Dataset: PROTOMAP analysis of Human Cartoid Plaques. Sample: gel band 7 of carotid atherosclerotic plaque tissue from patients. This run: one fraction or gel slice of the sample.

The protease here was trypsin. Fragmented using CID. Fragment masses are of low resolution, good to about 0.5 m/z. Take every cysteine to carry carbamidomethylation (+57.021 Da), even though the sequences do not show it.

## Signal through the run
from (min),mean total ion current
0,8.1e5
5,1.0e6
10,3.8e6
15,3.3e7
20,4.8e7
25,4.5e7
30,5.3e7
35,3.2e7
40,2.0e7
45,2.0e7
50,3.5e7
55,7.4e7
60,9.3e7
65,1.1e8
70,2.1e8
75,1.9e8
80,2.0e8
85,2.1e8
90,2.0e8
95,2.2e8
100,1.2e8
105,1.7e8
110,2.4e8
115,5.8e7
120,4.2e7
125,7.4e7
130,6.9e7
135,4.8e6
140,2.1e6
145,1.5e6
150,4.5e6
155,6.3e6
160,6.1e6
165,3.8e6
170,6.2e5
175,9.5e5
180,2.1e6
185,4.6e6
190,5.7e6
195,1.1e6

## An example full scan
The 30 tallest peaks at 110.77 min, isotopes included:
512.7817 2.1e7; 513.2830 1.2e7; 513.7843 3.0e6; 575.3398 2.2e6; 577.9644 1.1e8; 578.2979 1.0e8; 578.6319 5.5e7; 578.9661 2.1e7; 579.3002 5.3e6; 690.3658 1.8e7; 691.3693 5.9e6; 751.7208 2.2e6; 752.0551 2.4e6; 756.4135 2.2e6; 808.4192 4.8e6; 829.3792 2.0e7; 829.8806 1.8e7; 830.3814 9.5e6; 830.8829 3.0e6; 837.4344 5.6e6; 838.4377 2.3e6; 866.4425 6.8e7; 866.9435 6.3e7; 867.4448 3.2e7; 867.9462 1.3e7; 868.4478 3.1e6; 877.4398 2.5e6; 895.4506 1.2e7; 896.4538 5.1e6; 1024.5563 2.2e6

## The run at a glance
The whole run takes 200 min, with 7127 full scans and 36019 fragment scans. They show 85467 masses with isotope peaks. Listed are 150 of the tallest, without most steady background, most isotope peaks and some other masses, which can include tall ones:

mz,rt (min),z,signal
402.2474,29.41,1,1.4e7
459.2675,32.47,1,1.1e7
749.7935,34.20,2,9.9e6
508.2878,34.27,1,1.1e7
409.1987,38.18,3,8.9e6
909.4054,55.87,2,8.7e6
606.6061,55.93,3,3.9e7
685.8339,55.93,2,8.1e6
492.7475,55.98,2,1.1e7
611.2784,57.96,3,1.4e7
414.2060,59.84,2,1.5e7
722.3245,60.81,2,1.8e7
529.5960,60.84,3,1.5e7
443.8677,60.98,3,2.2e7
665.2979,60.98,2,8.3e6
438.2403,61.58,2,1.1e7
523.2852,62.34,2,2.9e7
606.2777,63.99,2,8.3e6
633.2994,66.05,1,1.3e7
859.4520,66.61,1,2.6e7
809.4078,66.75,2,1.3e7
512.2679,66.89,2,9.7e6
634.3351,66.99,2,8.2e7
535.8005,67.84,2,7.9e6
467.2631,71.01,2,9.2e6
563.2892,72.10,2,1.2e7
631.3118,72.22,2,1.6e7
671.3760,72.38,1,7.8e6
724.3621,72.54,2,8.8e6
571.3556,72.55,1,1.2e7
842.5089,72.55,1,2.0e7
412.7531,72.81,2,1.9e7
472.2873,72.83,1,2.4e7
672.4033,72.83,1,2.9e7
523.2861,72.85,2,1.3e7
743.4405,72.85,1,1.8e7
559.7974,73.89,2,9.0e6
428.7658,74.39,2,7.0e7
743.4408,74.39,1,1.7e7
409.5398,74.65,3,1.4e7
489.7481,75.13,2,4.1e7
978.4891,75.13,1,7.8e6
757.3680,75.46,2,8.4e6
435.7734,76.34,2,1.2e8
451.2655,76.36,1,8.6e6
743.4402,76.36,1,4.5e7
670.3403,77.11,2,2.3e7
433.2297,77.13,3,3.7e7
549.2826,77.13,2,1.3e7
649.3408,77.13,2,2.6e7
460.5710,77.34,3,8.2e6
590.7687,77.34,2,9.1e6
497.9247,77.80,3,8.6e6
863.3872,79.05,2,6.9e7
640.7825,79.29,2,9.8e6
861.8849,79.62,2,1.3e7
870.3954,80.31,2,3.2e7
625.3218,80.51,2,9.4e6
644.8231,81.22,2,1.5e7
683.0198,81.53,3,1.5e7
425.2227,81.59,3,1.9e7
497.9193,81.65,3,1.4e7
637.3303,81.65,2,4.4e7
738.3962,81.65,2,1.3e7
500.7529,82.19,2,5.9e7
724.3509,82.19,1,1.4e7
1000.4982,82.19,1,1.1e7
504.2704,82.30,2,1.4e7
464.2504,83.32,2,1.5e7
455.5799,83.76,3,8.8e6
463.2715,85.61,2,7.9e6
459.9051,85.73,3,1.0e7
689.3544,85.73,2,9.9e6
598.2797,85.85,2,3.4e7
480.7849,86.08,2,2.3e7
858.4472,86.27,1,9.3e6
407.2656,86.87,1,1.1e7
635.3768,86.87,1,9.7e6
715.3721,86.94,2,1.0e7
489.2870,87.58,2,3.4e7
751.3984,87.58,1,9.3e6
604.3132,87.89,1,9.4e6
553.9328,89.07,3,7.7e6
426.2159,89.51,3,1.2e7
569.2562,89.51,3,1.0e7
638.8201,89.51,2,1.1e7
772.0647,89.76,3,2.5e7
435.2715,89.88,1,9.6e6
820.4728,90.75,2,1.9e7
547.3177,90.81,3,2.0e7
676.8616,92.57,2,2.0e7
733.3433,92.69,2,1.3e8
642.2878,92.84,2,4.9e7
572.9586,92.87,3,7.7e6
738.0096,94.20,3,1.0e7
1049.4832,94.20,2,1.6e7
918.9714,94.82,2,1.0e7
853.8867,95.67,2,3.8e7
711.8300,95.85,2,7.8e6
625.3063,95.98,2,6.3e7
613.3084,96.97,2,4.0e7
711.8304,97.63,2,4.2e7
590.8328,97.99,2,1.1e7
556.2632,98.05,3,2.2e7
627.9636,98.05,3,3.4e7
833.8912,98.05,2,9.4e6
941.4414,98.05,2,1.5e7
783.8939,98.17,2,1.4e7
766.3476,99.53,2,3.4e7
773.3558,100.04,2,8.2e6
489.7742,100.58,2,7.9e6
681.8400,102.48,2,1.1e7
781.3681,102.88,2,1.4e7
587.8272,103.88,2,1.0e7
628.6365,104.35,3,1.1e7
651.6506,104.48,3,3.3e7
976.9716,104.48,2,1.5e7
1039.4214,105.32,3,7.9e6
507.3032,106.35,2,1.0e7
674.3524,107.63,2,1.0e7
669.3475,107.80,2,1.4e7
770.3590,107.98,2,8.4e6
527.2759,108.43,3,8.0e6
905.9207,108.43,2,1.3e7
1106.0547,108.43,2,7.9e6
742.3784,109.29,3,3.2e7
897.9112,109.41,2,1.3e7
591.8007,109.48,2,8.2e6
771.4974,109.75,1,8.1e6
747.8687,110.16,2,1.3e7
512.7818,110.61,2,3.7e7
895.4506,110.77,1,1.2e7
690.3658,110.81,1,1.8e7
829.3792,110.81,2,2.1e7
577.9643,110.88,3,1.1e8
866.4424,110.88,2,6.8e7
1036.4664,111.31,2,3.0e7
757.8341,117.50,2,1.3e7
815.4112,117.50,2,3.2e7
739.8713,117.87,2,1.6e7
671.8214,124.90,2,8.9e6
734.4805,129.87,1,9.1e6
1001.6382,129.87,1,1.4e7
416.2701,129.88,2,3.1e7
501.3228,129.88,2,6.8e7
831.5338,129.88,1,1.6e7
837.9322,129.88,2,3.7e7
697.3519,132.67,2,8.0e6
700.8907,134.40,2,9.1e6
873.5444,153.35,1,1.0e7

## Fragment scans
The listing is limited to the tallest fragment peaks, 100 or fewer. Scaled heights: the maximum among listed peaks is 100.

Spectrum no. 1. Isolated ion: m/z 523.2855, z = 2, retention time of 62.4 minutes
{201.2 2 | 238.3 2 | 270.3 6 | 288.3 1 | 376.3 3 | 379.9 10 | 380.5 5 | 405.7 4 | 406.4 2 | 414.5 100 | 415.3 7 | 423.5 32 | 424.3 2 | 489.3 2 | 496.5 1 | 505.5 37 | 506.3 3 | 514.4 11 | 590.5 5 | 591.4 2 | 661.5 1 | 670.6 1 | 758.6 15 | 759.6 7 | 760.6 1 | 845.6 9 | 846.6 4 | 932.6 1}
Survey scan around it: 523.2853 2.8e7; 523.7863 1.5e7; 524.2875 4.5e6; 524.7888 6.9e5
Matches:
- LSSPATLNSR	99%
From: Trypsin (P00761, Sus scrofa), a common contaminant
Explained peaks: 270.3: b3-H2O, 288.3: b3, 376.3: y3, 379.9: y7²⁺, 414.5: y8-H2O²⁺, 423.5: y8²⁺, 489.3: y4, 514.4: precursor-H2O²⁺, 590.5: y5, 591.4: y5 13C, 670.6: b7, 758.6: y7, 759.6: y7 13C, 845.6: y8, 846.6: y8 13C

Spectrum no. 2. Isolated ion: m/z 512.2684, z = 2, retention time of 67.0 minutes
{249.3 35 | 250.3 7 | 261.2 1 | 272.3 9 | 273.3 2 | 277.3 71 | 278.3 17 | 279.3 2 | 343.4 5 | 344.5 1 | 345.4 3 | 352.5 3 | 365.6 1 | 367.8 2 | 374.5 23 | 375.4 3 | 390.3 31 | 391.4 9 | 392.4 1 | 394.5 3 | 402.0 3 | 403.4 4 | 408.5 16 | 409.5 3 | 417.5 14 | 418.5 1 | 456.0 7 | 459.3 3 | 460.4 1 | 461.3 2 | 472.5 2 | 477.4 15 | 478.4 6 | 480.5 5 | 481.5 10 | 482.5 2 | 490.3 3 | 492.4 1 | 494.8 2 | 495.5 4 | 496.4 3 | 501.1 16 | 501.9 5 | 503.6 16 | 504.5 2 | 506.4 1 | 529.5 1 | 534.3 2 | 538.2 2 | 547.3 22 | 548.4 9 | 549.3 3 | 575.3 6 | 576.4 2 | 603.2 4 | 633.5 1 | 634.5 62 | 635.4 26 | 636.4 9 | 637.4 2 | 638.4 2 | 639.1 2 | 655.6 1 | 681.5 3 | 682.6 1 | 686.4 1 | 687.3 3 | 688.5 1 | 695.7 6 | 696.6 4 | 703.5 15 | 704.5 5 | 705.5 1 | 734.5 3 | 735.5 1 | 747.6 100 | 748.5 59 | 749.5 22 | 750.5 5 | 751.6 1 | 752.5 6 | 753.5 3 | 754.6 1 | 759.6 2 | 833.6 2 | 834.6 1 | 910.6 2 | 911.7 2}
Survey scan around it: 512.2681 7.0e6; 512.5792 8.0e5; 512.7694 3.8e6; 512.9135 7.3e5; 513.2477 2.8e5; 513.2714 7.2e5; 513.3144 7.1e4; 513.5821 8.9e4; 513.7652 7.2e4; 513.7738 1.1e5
Matches:
- IYISGM(ox)APR	99%
From: Vitronectin (VTN, P04004)
Explained peaks: 249.3: a2, 272.3: y2, 277.3: b2, 343.4: y3, 374.5: y7²⁺, 390.3: b3, 391.4: b3 13C, 459.3: b4-H2O, 460.4: b4-H2O 13C, 477.4: b4, 478.4: b4 13C, 490.3: y4, 503.6: precursor-H2O²⁺, 547.3: y5, 548.4: y5 13C, 634.5: y6, 635.4: y6 13C, 681.5: b6, 682.6: b6 13C, 734.5: b7-H2O, 735.5: b7-H2O 13C, 747.6: y7, 748.5: y7 13C, 752.5: b7, 753.5: b7 13C

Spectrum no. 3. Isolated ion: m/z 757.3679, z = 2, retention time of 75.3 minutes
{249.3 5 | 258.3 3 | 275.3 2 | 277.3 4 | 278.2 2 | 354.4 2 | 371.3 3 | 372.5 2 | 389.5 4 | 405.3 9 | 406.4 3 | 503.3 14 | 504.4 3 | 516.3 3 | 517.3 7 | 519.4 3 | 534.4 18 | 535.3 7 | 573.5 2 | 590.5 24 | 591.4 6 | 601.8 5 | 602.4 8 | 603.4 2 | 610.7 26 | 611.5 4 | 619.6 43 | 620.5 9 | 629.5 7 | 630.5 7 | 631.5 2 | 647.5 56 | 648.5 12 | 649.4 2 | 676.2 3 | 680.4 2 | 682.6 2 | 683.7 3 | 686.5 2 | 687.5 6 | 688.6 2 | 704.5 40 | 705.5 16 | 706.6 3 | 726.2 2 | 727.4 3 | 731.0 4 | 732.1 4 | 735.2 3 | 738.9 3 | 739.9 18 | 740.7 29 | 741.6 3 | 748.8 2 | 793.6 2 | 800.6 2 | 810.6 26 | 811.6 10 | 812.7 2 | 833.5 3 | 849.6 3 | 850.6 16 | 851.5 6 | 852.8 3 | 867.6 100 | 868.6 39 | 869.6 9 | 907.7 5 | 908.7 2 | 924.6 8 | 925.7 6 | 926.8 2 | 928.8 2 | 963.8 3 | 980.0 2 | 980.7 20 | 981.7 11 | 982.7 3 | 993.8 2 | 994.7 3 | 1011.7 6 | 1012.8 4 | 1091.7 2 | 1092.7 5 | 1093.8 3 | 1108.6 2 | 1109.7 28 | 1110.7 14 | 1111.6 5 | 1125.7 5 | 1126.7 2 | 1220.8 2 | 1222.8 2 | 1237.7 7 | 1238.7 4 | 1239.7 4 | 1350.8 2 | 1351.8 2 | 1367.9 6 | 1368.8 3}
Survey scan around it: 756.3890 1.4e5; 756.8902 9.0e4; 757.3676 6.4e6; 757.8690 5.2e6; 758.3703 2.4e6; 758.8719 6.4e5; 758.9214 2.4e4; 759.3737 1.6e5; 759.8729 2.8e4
Matches:
- YLQEIYNSNNQK	99%
From: Fibrinogen gamma chain (FGG, P02679)
Explained peaks: 249.3: a2, 258.3: y2-NH3, 275.3: y2, 277.3: b2, 371.3: y3-H2O, 389.5: y3, 405.3: b3, 406.4: b3 13C, 503.3: y4, 504.4: y4 13C, 516.3: b4-H2O, 517.3: b4-NH3, 534.4: b4, 535.3: b4 13C, 573.5: y5-NH3, 590.5: y5, 591.4: y5 13C, 610.7: y10-H2O²⁺, 619.6: y10²⁺, 629.5: b5-H2O, 630.5: b5-NH3, 631.5: b5-NH3 13C, 647.5: b5, 648.5: b5 13C, 686.5: y6-H2O, 687.5: y6-NH3, 688.6: y6-NH3 13C, 704.5: y6, 705.5: y6 13C, 810.6: b6, 811.6: b6 13C, 850.6: y7-NH3, 851.5: y7-NH3 13C, 867.6: y7, 868.6: y7 13C, 907.7: b7-NH3, 908.7: b7-NH3 13C, 924.6: b7, 925.7: b7 13C, 980.7: y8, 981.7: y8 13C, 1011.7: b8, 1012.8: b8 13C, 1092.7: y9-NH3, 1093.8: y9-NH3 13C, 1108.6: b9-NH3, 1109.7: y9, 1110.7: y9 13C, 1125.7: b9, 1126.7: b9 13C, 1237.7: y10, 1238.7: y10 13C, 1239.7: b10, 1367.9: b11, 1368.8: b11 13C

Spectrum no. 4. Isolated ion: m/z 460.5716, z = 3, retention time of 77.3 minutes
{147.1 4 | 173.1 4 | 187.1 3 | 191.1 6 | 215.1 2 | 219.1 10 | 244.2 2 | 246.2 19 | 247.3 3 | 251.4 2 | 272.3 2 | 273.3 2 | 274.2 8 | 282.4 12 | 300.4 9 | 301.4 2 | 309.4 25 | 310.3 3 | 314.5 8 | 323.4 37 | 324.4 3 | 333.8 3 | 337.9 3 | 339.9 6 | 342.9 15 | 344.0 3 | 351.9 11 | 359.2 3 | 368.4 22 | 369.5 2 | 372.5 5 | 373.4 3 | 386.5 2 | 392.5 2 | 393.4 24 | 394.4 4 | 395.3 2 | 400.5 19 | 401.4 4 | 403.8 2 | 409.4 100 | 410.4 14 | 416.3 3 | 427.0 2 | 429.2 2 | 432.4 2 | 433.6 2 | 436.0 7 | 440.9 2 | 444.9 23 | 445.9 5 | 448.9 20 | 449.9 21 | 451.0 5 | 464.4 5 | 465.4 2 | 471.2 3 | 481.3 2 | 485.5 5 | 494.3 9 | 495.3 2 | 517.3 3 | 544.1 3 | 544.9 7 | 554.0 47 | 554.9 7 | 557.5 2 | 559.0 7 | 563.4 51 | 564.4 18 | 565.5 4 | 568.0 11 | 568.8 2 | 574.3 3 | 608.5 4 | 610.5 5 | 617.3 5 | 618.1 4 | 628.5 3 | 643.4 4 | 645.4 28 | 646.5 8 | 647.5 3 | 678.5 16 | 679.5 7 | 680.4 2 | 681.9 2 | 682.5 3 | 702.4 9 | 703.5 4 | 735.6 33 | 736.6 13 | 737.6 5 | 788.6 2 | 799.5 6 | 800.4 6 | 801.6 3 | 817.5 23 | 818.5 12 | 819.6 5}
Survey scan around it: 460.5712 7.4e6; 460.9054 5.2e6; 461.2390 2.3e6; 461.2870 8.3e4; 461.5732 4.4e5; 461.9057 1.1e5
Matches:
- CLKDGAGDVAFVK	99%
From: Serotransferrin (TF, P02787)
Explained peaks: 147.1: y1, 246.2: y2 or a2, 274.2: b2, 282.4: y5²⁺, 314.5: b6-H2O²⁺, 323.4: b6²⁺, 342.9: b7-H2O²⁺, 351.9: b7²⁺, 368.4: y7²⁺, 393.4: y3, 394.4: y3 13C, 400.5: b8-H2O²⁺, 409.4: b8²⁺, 432.4: y9²⁺, 449.9: b9-H2O²⁺, 464.4: y4, 494.3: b10²⁺, 517.3: b4, 554.0: y11²⁺, 563.4: y5, 564.4: y5 13C, 568.0: b11²⁺, 574.3: b5, 610.5: y12²⁺, 645.4: b6, 646.5: b6 13C, 678.5: y6, 679.5: y6 13C, 702.4: b7, 703.5: b7 13C, 735.6: y7, 736.6: y7 13C, 817.5: b8, 818.5: b8 13C

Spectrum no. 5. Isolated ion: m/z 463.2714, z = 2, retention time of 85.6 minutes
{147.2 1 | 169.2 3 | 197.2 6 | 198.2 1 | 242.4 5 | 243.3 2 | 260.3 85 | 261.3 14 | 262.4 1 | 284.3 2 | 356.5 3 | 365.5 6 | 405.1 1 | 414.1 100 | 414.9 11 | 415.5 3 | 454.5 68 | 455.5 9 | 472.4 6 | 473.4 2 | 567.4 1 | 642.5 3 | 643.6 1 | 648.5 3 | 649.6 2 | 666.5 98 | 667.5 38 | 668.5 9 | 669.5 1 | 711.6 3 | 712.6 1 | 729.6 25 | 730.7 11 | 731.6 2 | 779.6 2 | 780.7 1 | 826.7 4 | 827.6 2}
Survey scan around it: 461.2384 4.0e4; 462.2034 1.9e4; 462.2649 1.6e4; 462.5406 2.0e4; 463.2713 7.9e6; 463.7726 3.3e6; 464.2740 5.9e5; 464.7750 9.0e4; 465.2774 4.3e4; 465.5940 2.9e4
Matches:
- VPSGLPDLK	99%
From: Biglycan (BGN, P21810)
Explained peaks: 169.2: a2, 197.2: b2, 242.4: y2-H2O, 260.3: y2, 284.3: b3, 356.5: y7-H2O²⁺, 365.5: y7²⁺, 414.1: y8²⁺, 454.5: precursor-H2O²⁺, 472.4: y4, 473.4: y4 13C, 642.5: y6, 643.6: y6 13C, 648.5: b7-H2O, 666.5: b7, 667.5: b7 13C, 711.6: y7-H2O, 729.6: y7, 730.7: y7 13C, 779.6: b8, 780.7: b8 13C, 826.7: y8, 827.6: y8 13C

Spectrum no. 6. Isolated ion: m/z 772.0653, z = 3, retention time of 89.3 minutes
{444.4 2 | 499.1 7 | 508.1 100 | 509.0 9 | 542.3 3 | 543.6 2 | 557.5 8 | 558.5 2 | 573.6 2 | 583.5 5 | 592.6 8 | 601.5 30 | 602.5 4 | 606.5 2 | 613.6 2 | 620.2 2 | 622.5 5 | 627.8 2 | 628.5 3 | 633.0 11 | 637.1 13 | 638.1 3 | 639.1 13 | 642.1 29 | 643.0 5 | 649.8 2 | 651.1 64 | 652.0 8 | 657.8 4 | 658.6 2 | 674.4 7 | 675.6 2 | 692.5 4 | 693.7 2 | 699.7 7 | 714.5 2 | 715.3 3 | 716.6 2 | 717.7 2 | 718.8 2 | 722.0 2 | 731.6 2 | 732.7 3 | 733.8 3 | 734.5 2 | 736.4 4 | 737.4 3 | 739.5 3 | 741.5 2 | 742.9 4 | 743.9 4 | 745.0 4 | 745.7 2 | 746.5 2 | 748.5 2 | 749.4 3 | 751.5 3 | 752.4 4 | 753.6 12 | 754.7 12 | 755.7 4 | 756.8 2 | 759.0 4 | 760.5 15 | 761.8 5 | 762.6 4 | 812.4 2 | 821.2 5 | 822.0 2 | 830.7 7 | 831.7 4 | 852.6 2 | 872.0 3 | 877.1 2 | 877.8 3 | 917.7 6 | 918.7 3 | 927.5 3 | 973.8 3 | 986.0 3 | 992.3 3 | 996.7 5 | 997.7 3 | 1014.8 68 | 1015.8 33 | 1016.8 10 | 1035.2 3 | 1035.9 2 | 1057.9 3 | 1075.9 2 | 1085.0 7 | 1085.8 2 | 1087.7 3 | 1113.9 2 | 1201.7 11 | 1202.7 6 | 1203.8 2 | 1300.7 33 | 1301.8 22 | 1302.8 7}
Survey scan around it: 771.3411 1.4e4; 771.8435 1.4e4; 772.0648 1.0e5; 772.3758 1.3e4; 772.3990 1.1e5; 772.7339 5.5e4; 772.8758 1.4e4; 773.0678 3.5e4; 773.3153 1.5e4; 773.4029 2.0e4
Matches:
- VTTVASHTSDSDVPSGVTEVVVK	99%
From: Clusterin (CLU, P10909)
Explained peaks: 508.1: y10²⁺, 557.5: y11²⁺, 592.6: b12-H2O²⁺, 601.5: b12²⁺, 639.1: y19³⁺, 642.1: b13-H2O²⁺, 651.1: b13²⁺, 830.7: y8, 831.7: y8 13C, 917.7: y9, 918.7: y9 13C, 996.7: y10-H2O, 1014.8: y10, 1015.8: y10 13C, 1035.2: b21²⁺, 1201.7: b12, 1202.7: b12 13C, 1300.7: b13, 1301.8: b13 13C

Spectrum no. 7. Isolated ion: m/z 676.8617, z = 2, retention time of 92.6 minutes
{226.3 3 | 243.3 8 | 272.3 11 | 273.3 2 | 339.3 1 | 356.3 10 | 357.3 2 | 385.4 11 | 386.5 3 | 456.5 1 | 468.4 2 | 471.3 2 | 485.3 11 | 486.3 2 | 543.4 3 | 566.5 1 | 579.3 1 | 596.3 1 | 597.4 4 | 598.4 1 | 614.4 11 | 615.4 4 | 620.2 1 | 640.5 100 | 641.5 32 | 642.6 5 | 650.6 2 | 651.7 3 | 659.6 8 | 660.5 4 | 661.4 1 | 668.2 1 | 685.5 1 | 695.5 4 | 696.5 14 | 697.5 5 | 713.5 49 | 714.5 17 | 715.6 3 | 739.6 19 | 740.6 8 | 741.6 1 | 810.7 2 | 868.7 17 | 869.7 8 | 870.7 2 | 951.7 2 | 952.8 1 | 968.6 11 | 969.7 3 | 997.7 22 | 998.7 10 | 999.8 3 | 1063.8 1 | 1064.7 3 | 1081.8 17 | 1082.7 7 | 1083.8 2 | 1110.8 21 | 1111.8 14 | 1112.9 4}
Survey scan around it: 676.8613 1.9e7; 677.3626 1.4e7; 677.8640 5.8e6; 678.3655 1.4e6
Matches:
- NQLEEVPSALPR	99%
From: Prolargin (PRELP, P51888)
Explained peaks: 226.3: b2-NH3, 243.3: b2, 272.3: y2, 356.3: b3, 357.3: b3 13C, 385.4: y3, 386.5: y3 13C, 468.4: b4-NH3, 485.3: b4, 486.3: b4 13C, 543.4: y5, 597.4: b5-NH3, 598.4: b5-NH3 13C, 614.4: b5, 615.4: b5 13C, 640.5: y6, 641.5: y6 13C, 695.5: b6-H2O, 696.5: b6-NH3, 697.5: b6-NH3 13C, 713.5: b6, 714.5: b6 13C, 739.6: y7, 740.6: y7 13C, 810.7: b7, 868.7: y8, 869.7: y8 13C, 968.6: b9, 969.7: b9 13C, 997.7: y9, 998.7: y9 13C, 1064.7: b10-NH3, 1081.8: b10, 1082.7: b10 13C, 1110.8: y10, 1111.8: y10 13C

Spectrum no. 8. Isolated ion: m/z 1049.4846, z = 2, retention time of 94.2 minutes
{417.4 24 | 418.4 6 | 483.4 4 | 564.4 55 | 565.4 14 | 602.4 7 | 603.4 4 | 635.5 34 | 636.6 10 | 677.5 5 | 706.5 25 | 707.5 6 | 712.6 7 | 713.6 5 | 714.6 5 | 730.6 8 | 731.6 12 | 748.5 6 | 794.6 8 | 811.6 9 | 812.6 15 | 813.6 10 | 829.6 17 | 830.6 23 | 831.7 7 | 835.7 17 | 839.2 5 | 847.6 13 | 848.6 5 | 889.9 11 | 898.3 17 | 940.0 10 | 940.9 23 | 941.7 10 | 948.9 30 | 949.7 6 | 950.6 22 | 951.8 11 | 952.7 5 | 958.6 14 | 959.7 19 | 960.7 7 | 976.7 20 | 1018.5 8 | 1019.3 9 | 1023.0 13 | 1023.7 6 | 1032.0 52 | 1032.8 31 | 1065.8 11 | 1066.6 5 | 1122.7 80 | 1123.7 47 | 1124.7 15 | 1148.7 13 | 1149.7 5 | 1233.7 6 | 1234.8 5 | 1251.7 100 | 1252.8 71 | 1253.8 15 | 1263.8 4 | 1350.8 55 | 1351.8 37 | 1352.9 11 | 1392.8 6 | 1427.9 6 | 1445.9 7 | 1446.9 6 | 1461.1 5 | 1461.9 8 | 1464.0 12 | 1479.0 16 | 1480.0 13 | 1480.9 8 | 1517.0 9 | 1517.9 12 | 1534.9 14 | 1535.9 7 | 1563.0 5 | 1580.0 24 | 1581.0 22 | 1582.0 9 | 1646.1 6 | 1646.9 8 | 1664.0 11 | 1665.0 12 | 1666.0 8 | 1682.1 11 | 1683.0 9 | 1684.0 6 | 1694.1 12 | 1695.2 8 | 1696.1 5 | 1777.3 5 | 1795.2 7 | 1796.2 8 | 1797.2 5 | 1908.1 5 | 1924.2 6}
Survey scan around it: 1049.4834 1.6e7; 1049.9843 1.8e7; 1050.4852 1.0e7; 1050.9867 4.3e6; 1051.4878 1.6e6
Matches:
- TTTTNTQVEGDDEAAFLER	99%
From: Caldesmon (CALD1, Q05682)
Explained peaks: 417.4: y3, 418.4: y3 13C, 564.4: y4, 565.4: y4 13C, 602.4: b6-H2O, 635.5: y5, 636.6: y5 13C, 706.5: y6, 707.5: y6 13C, 730.6: b7-H2O, 748.5: b7, 829.6: b8-H2O, 830.6: b8-NH3, 831.7: b8-NH3 13C, 835.7: y7, 847.6: b8, 848.6: b8 13C, 898.3: y16²⁺, 948.9: y17²⁺, 950.6: y8, 951.8: y8 13C, 958.6: b9-H2O, 959.7: b9-NH3, 960.7: b9-NH3 13C, 976.7: b9, 1065.8: y9, 1066.6: y9 13C, 1122.7: y10, 1123.7: y10 13C, 1148.7: b11, 1149.7: b11 13C, 1233.7: y11-H2O, 1234.8: y11-H2O 13C, 1251.7: y11, 1252.8: y11 13C, 1263.8: b12, 1350.8: y12, 1351.8: y12 13C, 1392.8: b13, 1445.9: b14-H2O, 1461.9: y13-NH3, 1479.0: y13, 1480.0: y13 13C, 1517.9: b15-NH3, 1534.9: b15, 1535.9: b15 13C, 1580.0: y14, 1581.0: y14 13C, 1924.2: b18

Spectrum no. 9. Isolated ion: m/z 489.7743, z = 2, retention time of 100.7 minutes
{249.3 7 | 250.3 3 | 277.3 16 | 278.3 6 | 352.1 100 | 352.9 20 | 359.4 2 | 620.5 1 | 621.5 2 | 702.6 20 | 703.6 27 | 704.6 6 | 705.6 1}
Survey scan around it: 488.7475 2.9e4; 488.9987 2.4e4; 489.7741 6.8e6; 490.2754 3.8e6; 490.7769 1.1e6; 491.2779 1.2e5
Matches:
- YLPFVPSR	90%
From: Fibromodulin (FMOD, Q06828)
Explained peaks: 249.3: a2, 277.3: b2, 352.1: y6²⁺, 359.4: y3, 620.5: b5, 702.6: y6

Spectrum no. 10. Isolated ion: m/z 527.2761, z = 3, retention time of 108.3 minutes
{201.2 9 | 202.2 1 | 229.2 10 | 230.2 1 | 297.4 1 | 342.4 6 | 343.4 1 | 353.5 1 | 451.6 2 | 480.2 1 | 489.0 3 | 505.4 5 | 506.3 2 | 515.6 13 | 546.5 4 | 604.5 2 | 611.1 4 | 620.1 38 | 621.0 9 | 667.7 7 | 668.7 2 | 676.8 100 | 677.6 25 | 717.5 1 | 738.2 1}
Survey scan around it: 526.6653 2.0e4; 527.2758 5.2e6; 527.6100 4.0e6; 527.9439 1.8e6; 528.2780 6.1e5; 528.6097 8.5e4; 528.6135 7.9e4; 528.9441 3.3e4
Matches:
- NNLFTDVACGRGKK	85%
From: Mitogen-activated protein kinase-binding protein 1 (MAPKBP1, O60336)
Explained peaks: 201.2: a2, 229.2: b2, 342.4: b3, 451.6: y12³⁺, 546.5: y10²⁺, 611.1: y11-H2O²⁺, 620.1: y11²⁺, 676.8: y12²⁺

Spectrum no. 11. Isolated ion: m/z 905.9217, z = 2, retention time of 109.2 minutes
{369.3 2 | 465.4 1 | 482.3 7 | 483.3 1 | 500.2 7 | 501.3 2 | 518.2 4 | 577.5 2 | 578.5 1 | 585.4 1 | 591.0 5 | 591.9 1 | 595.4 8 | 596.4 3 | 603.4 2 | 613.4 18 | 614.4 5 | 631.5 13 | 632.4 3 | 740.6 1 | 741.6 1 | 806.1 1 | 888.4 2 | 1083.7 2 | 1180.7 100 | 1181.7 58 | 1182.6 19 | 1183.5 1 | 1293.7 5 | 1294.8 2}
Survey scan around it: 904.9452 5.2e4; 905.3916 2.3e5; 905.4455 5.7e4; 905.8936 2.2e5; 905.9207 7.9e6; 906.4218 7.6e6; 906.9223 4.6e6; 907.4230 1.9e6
Matches:
- ISETSLPPDMYECLR	99%
From: Lumican (LUM, P51884)
Explained peaks: 500.2: b5-H2O, 501.3: b5-H2O 13C, 518.2: b5, 577.5: y4, 591.0: y9²⁺, 613.4: b6-H2O, 614.4: b6-H2O 13C, 631.5: b6, 632.4: b6 13C, 740.6: y5, 1180.7: y9, 1181.7: y9 13C, 1293.7: y10, 1294.8: y10 13C

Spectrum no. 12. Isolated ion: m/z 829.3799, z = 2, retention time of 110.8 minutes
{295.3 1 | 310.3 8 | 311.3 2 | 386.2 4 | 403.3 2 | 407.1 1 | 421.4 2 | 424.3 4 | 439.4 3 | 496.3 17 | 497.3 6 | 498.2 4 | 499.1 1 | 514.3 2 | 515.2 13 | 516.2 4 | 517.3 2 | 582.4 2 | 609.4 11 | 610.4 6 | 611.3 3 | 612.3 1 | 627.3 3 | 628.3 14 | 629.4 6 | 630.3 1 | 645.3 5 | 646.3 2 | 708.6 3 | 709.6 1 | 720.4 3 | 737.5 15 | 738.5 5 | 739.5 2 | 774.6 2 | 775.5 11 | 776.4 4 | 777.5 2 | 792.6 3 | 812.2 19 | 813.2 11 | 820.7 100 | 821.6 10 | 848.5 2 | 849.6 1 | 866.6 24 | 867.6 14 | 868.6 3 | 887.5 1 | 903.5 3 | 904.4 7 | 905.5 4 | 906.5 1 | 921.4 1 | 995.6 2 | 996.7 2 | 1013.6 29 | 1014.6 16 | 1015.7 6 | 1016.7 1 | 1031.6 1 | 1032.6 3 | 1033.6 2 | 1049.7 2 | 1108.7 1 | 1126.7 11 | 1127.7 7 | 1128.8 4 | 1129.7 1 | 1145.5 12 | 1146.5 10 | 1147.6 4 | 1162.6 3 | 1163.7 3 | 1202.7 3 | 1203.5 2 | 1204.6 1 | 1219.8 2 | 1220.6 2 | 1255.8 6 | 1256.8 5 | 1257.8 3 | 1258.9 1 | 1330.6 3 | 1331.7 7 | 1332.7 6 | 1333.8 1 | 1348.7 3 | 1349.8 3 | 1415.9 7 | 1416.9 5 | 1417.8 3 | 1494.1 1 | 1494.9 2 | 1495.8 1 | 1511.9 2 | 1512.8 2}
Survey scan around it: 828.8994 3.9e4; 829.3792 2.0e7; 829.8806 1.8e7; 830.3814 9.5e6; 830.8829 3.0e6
Matches:
- QNCELFEQLGEYK	99%
From: Albumin (ALB, P02768)
Explained peaks: 310.3: y2, 386.2: b3-NH3, 403.3: b3, 421.4: y3-H2O, 439.4: y3, 496.3: y4, 497.3: y4 13C, 514.3: b4-H2O, 515.2: b4-NH3, 516.2: b4-NH3 13C, 609.4: y5, 627.3: b5-H2O, 628.3: b5-NH3, 629.4: b5-NH3 13C, 645.3: b5, 646.3: b5 13C, 708.6: y11²⁺, 720.4: y6-NH3, 737.5: y6, 738.5: y6 13C, 774.6: b6-H2O, 775.5: b6-NH3, 776.4: b6-NH3 13C, 792.6: b6, 820.7: precursor-H2O²⁺, 848.5: y7-H2O, 866.6: y7, 867.6: y7 13C, 903.5: b7-H2O, 904.4: b7-NH3, 905.5: b7-NH3 13C, 1013.6: y8, 1014.6: y8 13C, 1032.6: b8-NH3, 1126.7: y9, 1127.7: y9 13C, 1145.5: b9-NH3, 1146.5: b9-NH3 13C, 1162.6: b9, 1202.7: b10-NH3, 1203.5: b10-NH3 13C, 1255.8: y10, 1256.8: y10 13C, 1330.6: b11-H2O, 1331.7: b11-NH3, 1332.7: b11-NH3 13C, 1348.7: b11, 1415.9: y11, 1416.9: y11 13C

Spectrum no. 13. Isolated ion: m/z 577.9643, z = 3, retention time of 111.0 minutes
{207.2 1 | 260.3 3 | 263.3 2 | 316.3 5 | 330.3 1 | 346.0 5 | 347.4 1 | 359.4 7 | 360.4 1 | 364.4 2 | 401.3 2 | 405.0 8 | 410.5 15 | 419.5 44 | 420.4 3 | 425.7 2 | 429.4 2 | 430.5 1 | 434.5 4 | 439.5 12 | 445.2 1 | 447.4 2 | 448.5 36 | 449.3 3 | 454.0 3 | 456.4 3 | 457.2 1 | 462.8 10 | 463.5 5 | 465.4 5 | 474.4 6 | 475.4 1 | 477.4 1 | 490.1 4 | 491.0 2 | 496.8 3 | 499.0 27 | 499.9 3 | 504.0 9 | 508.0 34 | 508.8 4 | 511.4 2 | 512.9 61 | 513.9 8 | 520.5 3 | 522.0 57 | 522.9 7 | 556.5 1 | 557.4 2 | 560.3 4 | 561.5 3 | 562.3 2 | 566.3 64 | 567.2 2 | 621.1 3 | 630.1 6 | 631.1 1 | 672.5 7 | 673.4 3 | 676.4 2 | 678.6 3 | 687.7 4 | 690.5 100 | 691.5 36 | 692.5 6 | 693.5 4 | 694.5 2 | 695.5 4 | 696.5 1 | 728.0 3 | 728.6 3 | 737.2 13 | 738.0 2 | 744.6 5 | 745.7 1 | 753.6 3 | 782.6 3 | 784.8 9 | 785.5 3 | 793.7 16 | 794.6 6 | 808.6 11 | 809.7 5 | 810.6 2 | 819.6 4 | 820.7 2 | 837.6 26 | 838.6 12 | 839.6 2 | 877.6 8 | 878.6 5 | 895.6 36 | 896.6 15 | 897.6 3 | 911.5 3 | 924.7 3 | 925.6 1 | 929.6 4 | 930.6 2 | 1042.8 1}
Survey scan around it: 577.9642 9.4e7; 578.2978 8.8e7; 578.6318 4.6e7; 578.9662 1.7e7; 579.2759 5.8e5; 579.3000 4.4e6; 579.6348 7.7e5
Matches:
- GDSSTARMAIAPSAGALR	25%
From: Putative PWWP domain-containing DNA repair factor 4 (PWWP4, A0A494C071), if the peptide is right
Explained peaks: 419.5: y9-H2O²⁺, 439.5: b9²⁺, 462.8: y14³⁺, 737.2: y15²⁺, 877.6: b9, 878.6: b9 13C

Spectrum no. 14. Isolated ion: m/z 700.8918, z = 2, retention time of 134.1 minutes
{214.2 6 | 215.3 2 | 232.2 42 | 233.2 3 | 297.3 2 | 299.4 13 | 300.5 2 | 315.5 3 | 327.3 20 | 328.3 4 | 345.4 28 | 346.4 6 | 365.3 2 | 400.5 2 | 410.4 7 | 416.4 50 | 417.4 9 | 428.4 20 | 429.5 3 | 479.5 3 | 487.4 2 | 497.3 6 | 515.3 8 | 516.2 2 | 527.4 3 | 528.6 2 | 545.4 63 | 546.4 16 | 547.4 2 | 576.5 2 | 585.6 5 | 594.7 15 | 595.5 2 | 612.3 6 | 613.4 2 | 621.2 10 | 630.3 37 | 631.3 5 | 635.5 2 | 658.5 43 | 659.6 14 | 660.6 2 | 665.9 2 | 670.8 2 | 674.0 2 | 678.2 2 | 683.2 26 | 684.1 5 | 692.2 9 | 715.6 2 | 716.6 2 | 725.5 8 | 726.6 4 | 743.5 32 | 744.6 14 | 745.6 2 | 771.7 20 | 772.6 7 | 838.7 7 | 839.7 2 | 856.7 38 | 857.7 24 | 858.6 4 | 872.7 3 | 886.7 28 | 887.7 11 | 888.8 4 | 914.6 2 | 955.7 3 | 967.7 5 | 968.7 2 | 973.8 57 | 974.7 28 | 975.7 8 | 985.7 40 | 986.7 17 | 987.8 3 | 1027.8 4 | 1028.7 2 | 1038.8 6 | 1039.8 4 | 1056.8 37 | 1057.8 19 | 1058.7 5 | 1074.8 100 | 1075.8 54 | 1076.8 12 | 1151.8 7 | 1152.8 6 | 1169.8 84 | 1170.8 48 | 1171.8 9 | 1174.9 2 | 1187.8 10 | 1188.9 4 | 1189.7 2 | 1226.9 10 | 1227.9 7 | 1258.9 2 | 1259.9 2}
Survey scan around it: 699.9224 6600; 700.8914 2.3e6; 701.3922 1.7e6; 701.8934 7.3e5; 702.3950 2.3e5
Matches:
- AAAITSDILEALGR	99%
From: Periostin (POSTN, Q15063)
Explained peaks: 214.2: b3, 232.2: y2, 299.4: a4, 327.3: b4, 345.4: y3, 400.5: a5, 410.4: b5-H2O, 416.4: y4, 417.4: y4 13C, 428.4: b5, 429.5: b5 13C, 497.3: b6-H2O, 515.3: b6, 516.2: b6 13C, 527.4: y5-H2O, 545.4: y5, 546.4: y5 13C, 594.7: y11²⁺, 621.2: y12-H2O²⁺, 630.3: y12²⁺, 658.5: y6, 659.6: y6 13C, 692.2: precursor-H2O²⁺, 725.5: b8-H2O, 726.6: b8-H2O 13C, 743.5: b8, 744.6: b8 13C, 771.7: y7, 772.6: y7 13C, 856.7: b9, 857.7: b9 13C, 886.7: y8, 887.7: y8 13C, 955.7: y9-H2O, 967.7: b10-H2O, 968.7: b10-H2O 13C, 973.8: y9, 974.7: y9 13C, 985.7: b10, 986.7: b10 13C, 1038.8: b11-H2O, 1039.8: b11-H2O 13C, 1056.8: b11, 1057.8: b11 13C, 1074.8: y10, 1075.8: y10 13C, 1151.8: b12-H2O, 1152.8: b12-H2O 13C, 1169.8: b12, 1170.8: b12 13C, 1187.8: y11, 1188.9: y11 13C, 1226.9: b13, 1227.9: b13 13C, 1258.9: y12

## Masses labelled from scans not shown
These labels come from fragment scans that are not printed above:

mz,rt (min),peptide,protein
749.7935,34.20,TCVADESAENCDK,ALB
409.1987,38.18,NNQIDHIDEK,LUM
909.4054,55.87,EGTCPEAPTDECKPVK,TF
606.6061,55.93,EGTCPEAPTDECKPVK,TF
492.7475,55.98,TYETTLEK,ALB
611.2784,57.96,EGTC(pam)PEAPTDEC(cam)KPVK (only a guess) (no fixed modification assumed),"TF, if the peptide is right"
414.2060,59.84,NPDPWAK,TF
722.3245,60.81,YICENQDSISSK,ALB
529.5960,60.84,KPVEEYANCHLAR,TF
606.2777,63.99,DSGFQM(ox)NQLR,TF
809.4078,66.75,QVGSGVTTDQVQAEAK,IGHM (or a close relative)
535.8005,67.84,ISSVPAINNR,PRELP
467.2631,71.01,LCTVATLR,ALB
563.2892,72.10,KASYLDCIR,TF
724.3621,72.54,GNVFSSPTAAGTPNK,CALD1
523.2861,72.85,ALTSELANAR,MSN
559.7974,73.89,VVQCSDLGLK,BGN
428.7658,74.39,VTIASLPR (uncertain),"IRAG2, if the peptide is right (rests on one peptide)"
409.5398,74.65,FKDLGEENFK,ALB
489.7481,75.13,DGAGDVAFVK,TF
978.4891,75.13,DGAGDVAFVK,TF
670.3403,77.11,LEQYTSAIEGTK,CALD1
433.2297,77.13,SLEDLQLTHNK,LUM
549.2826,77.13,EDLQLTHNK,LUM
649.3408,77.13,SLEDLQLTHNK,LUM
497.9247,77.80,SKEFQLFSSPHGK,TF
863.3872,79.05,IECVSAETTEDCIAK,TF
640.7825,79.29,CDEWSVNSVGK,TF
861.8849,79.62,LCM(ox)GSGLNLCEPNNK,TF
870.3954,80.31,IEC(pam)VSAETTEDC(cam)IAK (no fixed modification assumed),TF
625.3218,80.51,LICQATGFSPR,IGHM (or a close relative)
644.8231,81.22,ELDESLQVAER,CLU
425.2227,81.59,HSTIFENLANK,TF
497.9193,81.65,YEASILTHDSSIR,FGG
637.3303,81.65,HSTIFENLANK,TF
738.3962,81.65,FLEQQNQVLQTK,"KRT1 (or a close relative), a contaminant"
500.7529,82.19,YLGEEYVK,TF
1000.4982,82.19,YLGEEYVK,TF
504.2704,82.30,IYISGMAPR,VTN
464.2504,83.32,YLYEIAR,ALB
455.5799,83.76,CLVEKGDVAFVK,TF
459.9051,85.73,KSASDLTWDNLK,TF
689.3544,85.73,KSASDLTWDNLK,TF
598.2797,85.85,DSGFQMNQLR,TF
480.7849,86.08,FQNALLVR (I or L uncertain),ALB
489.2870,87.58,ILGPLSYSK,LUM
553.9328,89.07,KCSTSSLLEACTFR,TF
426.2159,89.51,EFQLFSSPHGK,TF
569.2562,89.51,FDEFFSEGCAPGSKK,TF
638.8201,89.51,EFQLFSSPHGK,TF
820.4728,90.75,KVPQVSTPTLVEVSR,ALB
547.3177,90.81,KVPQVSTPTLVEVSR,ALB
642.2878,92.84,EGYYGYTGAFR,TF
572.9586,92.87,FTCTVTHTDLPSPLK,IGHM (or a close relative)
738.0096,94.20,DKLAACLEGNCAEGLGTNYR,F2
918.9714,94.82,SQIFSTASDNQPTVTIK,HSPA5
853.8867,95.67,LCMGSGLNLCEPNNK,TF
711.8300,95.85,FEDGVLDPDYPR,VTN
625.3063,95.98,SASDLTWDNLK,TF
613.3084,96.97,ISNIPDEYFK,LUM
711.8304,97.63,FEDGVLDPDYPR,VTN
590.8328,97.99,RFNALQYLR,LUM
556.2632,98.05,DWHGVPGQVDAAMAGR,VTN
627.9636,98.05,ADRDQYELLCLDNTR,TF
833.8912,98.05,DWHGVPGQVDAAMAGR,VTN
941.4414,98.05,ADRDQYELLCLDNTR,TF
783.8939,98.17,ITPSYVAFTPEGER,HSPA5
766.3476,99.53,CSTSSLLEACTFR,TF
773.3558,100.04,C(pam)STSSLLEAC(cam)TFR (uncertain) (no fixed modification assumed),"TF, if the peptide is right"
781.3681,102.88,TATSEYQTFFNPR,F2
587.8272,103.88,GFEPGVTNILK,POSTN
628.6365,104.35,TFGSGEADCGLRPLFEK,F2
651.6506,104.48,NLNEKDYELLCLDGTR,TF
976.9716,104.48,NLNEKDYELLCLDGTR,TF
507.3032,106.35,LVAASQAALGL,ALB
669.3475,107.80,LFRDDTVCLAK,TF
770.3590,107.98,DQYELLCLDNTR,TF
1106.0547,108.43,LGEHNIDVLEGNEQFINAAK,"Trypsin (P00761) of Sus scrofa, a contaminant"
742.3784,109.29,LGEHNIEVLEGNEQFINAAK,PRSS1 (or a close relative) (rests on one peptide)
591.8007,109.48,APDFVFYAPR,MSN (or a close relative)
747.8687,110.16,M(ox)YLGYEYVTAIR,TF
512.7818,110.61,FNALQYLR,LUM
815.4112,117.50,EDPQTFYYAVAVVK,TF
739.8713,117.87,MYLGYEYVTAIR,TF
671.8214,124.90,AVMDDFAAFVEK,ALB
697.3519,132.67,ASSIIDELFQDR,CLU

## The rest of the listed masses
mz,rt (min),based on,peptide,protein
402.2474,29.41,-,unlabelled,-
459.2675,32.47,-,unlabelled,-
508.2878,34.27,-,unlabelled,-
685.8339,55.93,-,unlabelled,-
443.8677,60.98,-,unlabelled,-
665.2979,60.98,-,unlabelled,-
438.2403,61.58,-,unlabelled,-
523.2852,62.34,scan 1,LSSPATLNSR,"Trypsin (P00761) of Sus scrofa, a contaminant"
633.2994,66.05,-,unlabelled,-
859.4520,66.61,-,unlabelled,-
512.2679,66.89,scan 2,IYISGM(ox)APR,VTN
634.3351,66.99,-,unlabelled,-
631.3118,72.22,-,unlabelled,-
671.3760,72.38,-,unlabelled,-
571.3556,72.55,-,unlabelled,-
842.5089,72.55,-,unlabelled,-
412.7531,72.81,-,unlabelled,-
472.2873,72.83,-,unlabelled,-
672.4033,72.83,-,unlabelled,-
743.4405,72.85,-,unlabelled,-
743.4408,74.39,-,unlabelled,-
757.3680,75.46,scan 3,YLQEIYNSNNQK,FGG
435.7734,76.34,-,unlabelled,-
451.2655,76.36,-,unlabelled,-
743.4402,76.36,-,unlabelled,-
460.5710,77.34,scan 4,CLKDGAGDVAFVK,TF
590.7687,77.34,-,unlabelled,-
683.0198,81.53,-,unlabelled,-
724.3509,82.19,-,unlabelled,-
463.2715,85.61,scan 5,VPSGLPDLK,BGN
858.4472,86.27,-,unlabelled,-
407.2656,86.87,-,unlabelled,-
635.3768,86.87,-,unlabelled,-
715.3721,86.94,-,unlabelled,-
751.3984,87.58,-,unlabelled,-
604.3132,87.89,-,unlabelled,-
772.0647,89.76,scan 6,VTTVASHTSDSDVPSGVTEVVVK,CLU
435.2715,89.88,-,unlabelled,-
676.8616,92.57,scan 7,NQLEEVPSALPR,PRELP
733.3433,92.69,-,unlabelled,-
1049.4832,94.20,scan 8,TTTTNTQVEGDDEAAFLER,CALD1
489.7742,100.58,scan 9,YLPFVPSR,FMOD
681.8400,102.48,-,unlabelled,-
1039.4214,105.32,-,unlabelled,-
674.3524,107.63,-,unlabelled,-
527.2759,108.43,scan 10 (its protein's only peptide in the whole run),NNLFTDVACGRGKK,MAPKBP1 (rests on one peptide)
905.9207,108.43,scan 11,ISETSLPPDMYECLR,LUM
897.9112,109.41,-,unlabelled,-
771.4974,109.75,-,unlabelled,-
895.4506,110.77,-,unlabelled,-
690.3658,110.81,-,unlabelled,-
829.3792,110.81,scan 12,QNCELFEQLGEYK,ALB
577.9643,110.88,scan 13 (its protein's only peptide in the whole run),GDSSTARMAIAPSAGALR (only a guess),"PWWP4, if the peptide is right (rests on one peptide)"
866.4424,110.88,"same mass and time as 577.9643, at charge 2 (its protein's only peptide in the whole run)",GDSSTARMAIAPSAGALR (only a guess),"PWWP4, if the peptide is right (rests on one peptide)"
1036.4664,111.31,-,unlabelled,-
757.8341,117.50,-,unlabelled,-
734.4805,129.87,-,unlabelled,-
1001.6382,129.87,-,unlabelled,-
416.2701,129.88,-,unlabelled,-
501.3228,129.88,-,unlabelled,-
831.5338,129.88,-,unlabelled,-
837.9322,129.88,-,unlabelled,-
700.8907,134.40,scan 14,AAAITSDILEALGR,POSTN
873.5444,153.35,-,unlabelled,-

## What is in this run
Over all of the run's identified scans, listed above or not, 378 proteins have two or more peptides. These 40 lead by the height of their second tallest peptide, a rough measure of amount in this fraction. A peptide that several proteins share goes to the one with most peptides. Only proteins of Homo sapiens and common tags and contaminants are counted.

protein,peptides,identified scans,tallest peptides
"Serotransferrin (TF, P02787)",87,829,9.4e7 6.9e7 6.3e7
"Trypsin (P00761, Sus scrofa), a common contaminant",13,91,8.9e7 5.0e7 2.9e7
"Lumican (LUM, P51884)",21,179,4.0e7 3.7e7 3.7e7
"Vitronectin (VTN, P04004)",23,239,4.2e7 3.4e7 2.2e7
"Albumin (ALB, P02768)",54,582,2.7e7 2.3e7 2.1e7
"Caldesmon (CALD1, Q05682)",56,309,2.3e7 1.6e7 1.6e7
"Clusterin (CLU, P10909)",25,125,2.5e7 1.5e7 8.0e6
"Endoplasmic reticulum chaperone BiP (HSPA5, P11021)",46,266,1.4e7 1.1e7 1.1e7
"Prothrombin (F2, P00734)",37,214,1.4e7 1.1e7 1.0e7
"Immunoglobulin heavy constant mu (IGHM, P01871)",16,156,1.3e7 9.4e6 7.7e6
"Periostin (POSTN, Q15063)",49,240,1.0e7 9.1e6 8.4e6
"Fibrinogen gamma chain (FGG, P02679)",23,130,1.4e7 8.4e6 6.4e6
"Moesin (MSN, P26038)",50,231,1.3e7 8.2e6 6.0e6
"Prolargin (PRELP, P51888)",21,126,2.0e7 7.9e6 7.1e6
"Biglycan (BGN, P21810)",15,77,9.0e6 7.9e6 6.0e6
"Complement C3 (C3, P01024)",78,312,7.6e6 7.5e6 5.2e6
"Fibromodulin (FMOD, Q06828)",8,53,7.9e6 7.4e6 5.7e6
"Alpha-1B-glycoprotein (A1BG, P04217)",13,49,7.2e6 7.1e6 4.5e6
"Complement C4-A (C4A, P0C0L4)",44,172,6.4e6 6.2e6 3.9e6
"Keratin, type II cytoskeletal 1 (KRT1, P04264), a common contaminant",39,175,1.3e7 6.1e6 5.2e6
"Galectin-3-binding protein (LGALS3BP, Q08380)",17,66,7.2e6 5.6e6 5.2e6
"Zyxin (ZYX, Q15942)",18,140,6.3e6 4.9e6 4.6e6
"Histidine-rich glycoprotein (HRG, P04196)",19,97,7.6e6 4.5e6 3.2e6
"Apolipoprotein B-100 (APOB, P04114)",136,396,4.7e6 4.2e6 4.1e6
"Heat shock cognate 71 kDa protein (HSPA8, P11142)",32,101,6.0e6 4.0e6 2.7e6
"Fibrinogen beta chain (FGB, P02675)",23,81,4.2e6 3.5e6 1.9e6
"Keratin, type I cytoskeletal 10 (KRT10, P13645), a common contaminant",22,86,4.3e6 3.3e6 3.2e6
"Complement C5 (C5, P01031)",35,67,3.3e6 3.2e6 2.7e6
"Hemopexin (HPX, P02790)",13,37,3.3e6 3.1e6 3.1e6
"Versican core protein (VCAN, P13611)",12,32,4.2e6 3.1e6 1.8e6
"Myristoylated alanine-rich C-kinase substrate (MARCKS, P29966)",9,93,4.1e6 3.0e6 2.1e6
"Plasminogen (PLG, P00747)",32,119,3.5e6 2.9e6 2.6e6
"Prelamin-A/C (LMNA, P02545)",40,136,2.9e6 2.8e6 2.7e6
"Lipoma-preferred partner (LPP, Q93052)",19,95,4.1e6 2.7e6 2.7e6
"Vitamin K-dependent protein S (PROS1, P07225)",21,92,2.8e6 2.6e6 2.5e6
"Phospholipid transfer protein (PLTP, P55058)",13,45,6.4e6 2.6e6 9.7e5
"C4b-binding protein alpha chain (C4BPA, P04003)",20,71,2.6e6 2.5e6 2.3e6
"Fibrinogen alpha chain (FGA, P02671)",23,76,7.3e6 2.4e6 9.9e5
"Inter-alpha-trypsin inhibitor heavy chain H1 (ITIH1, P19827)",12,56,2.6e6 2.4e6 1.6e6
"Actin, cytoplasmic 1 (ACTB, P60709)",12,49,2.7e6 2.4e6 1.3e6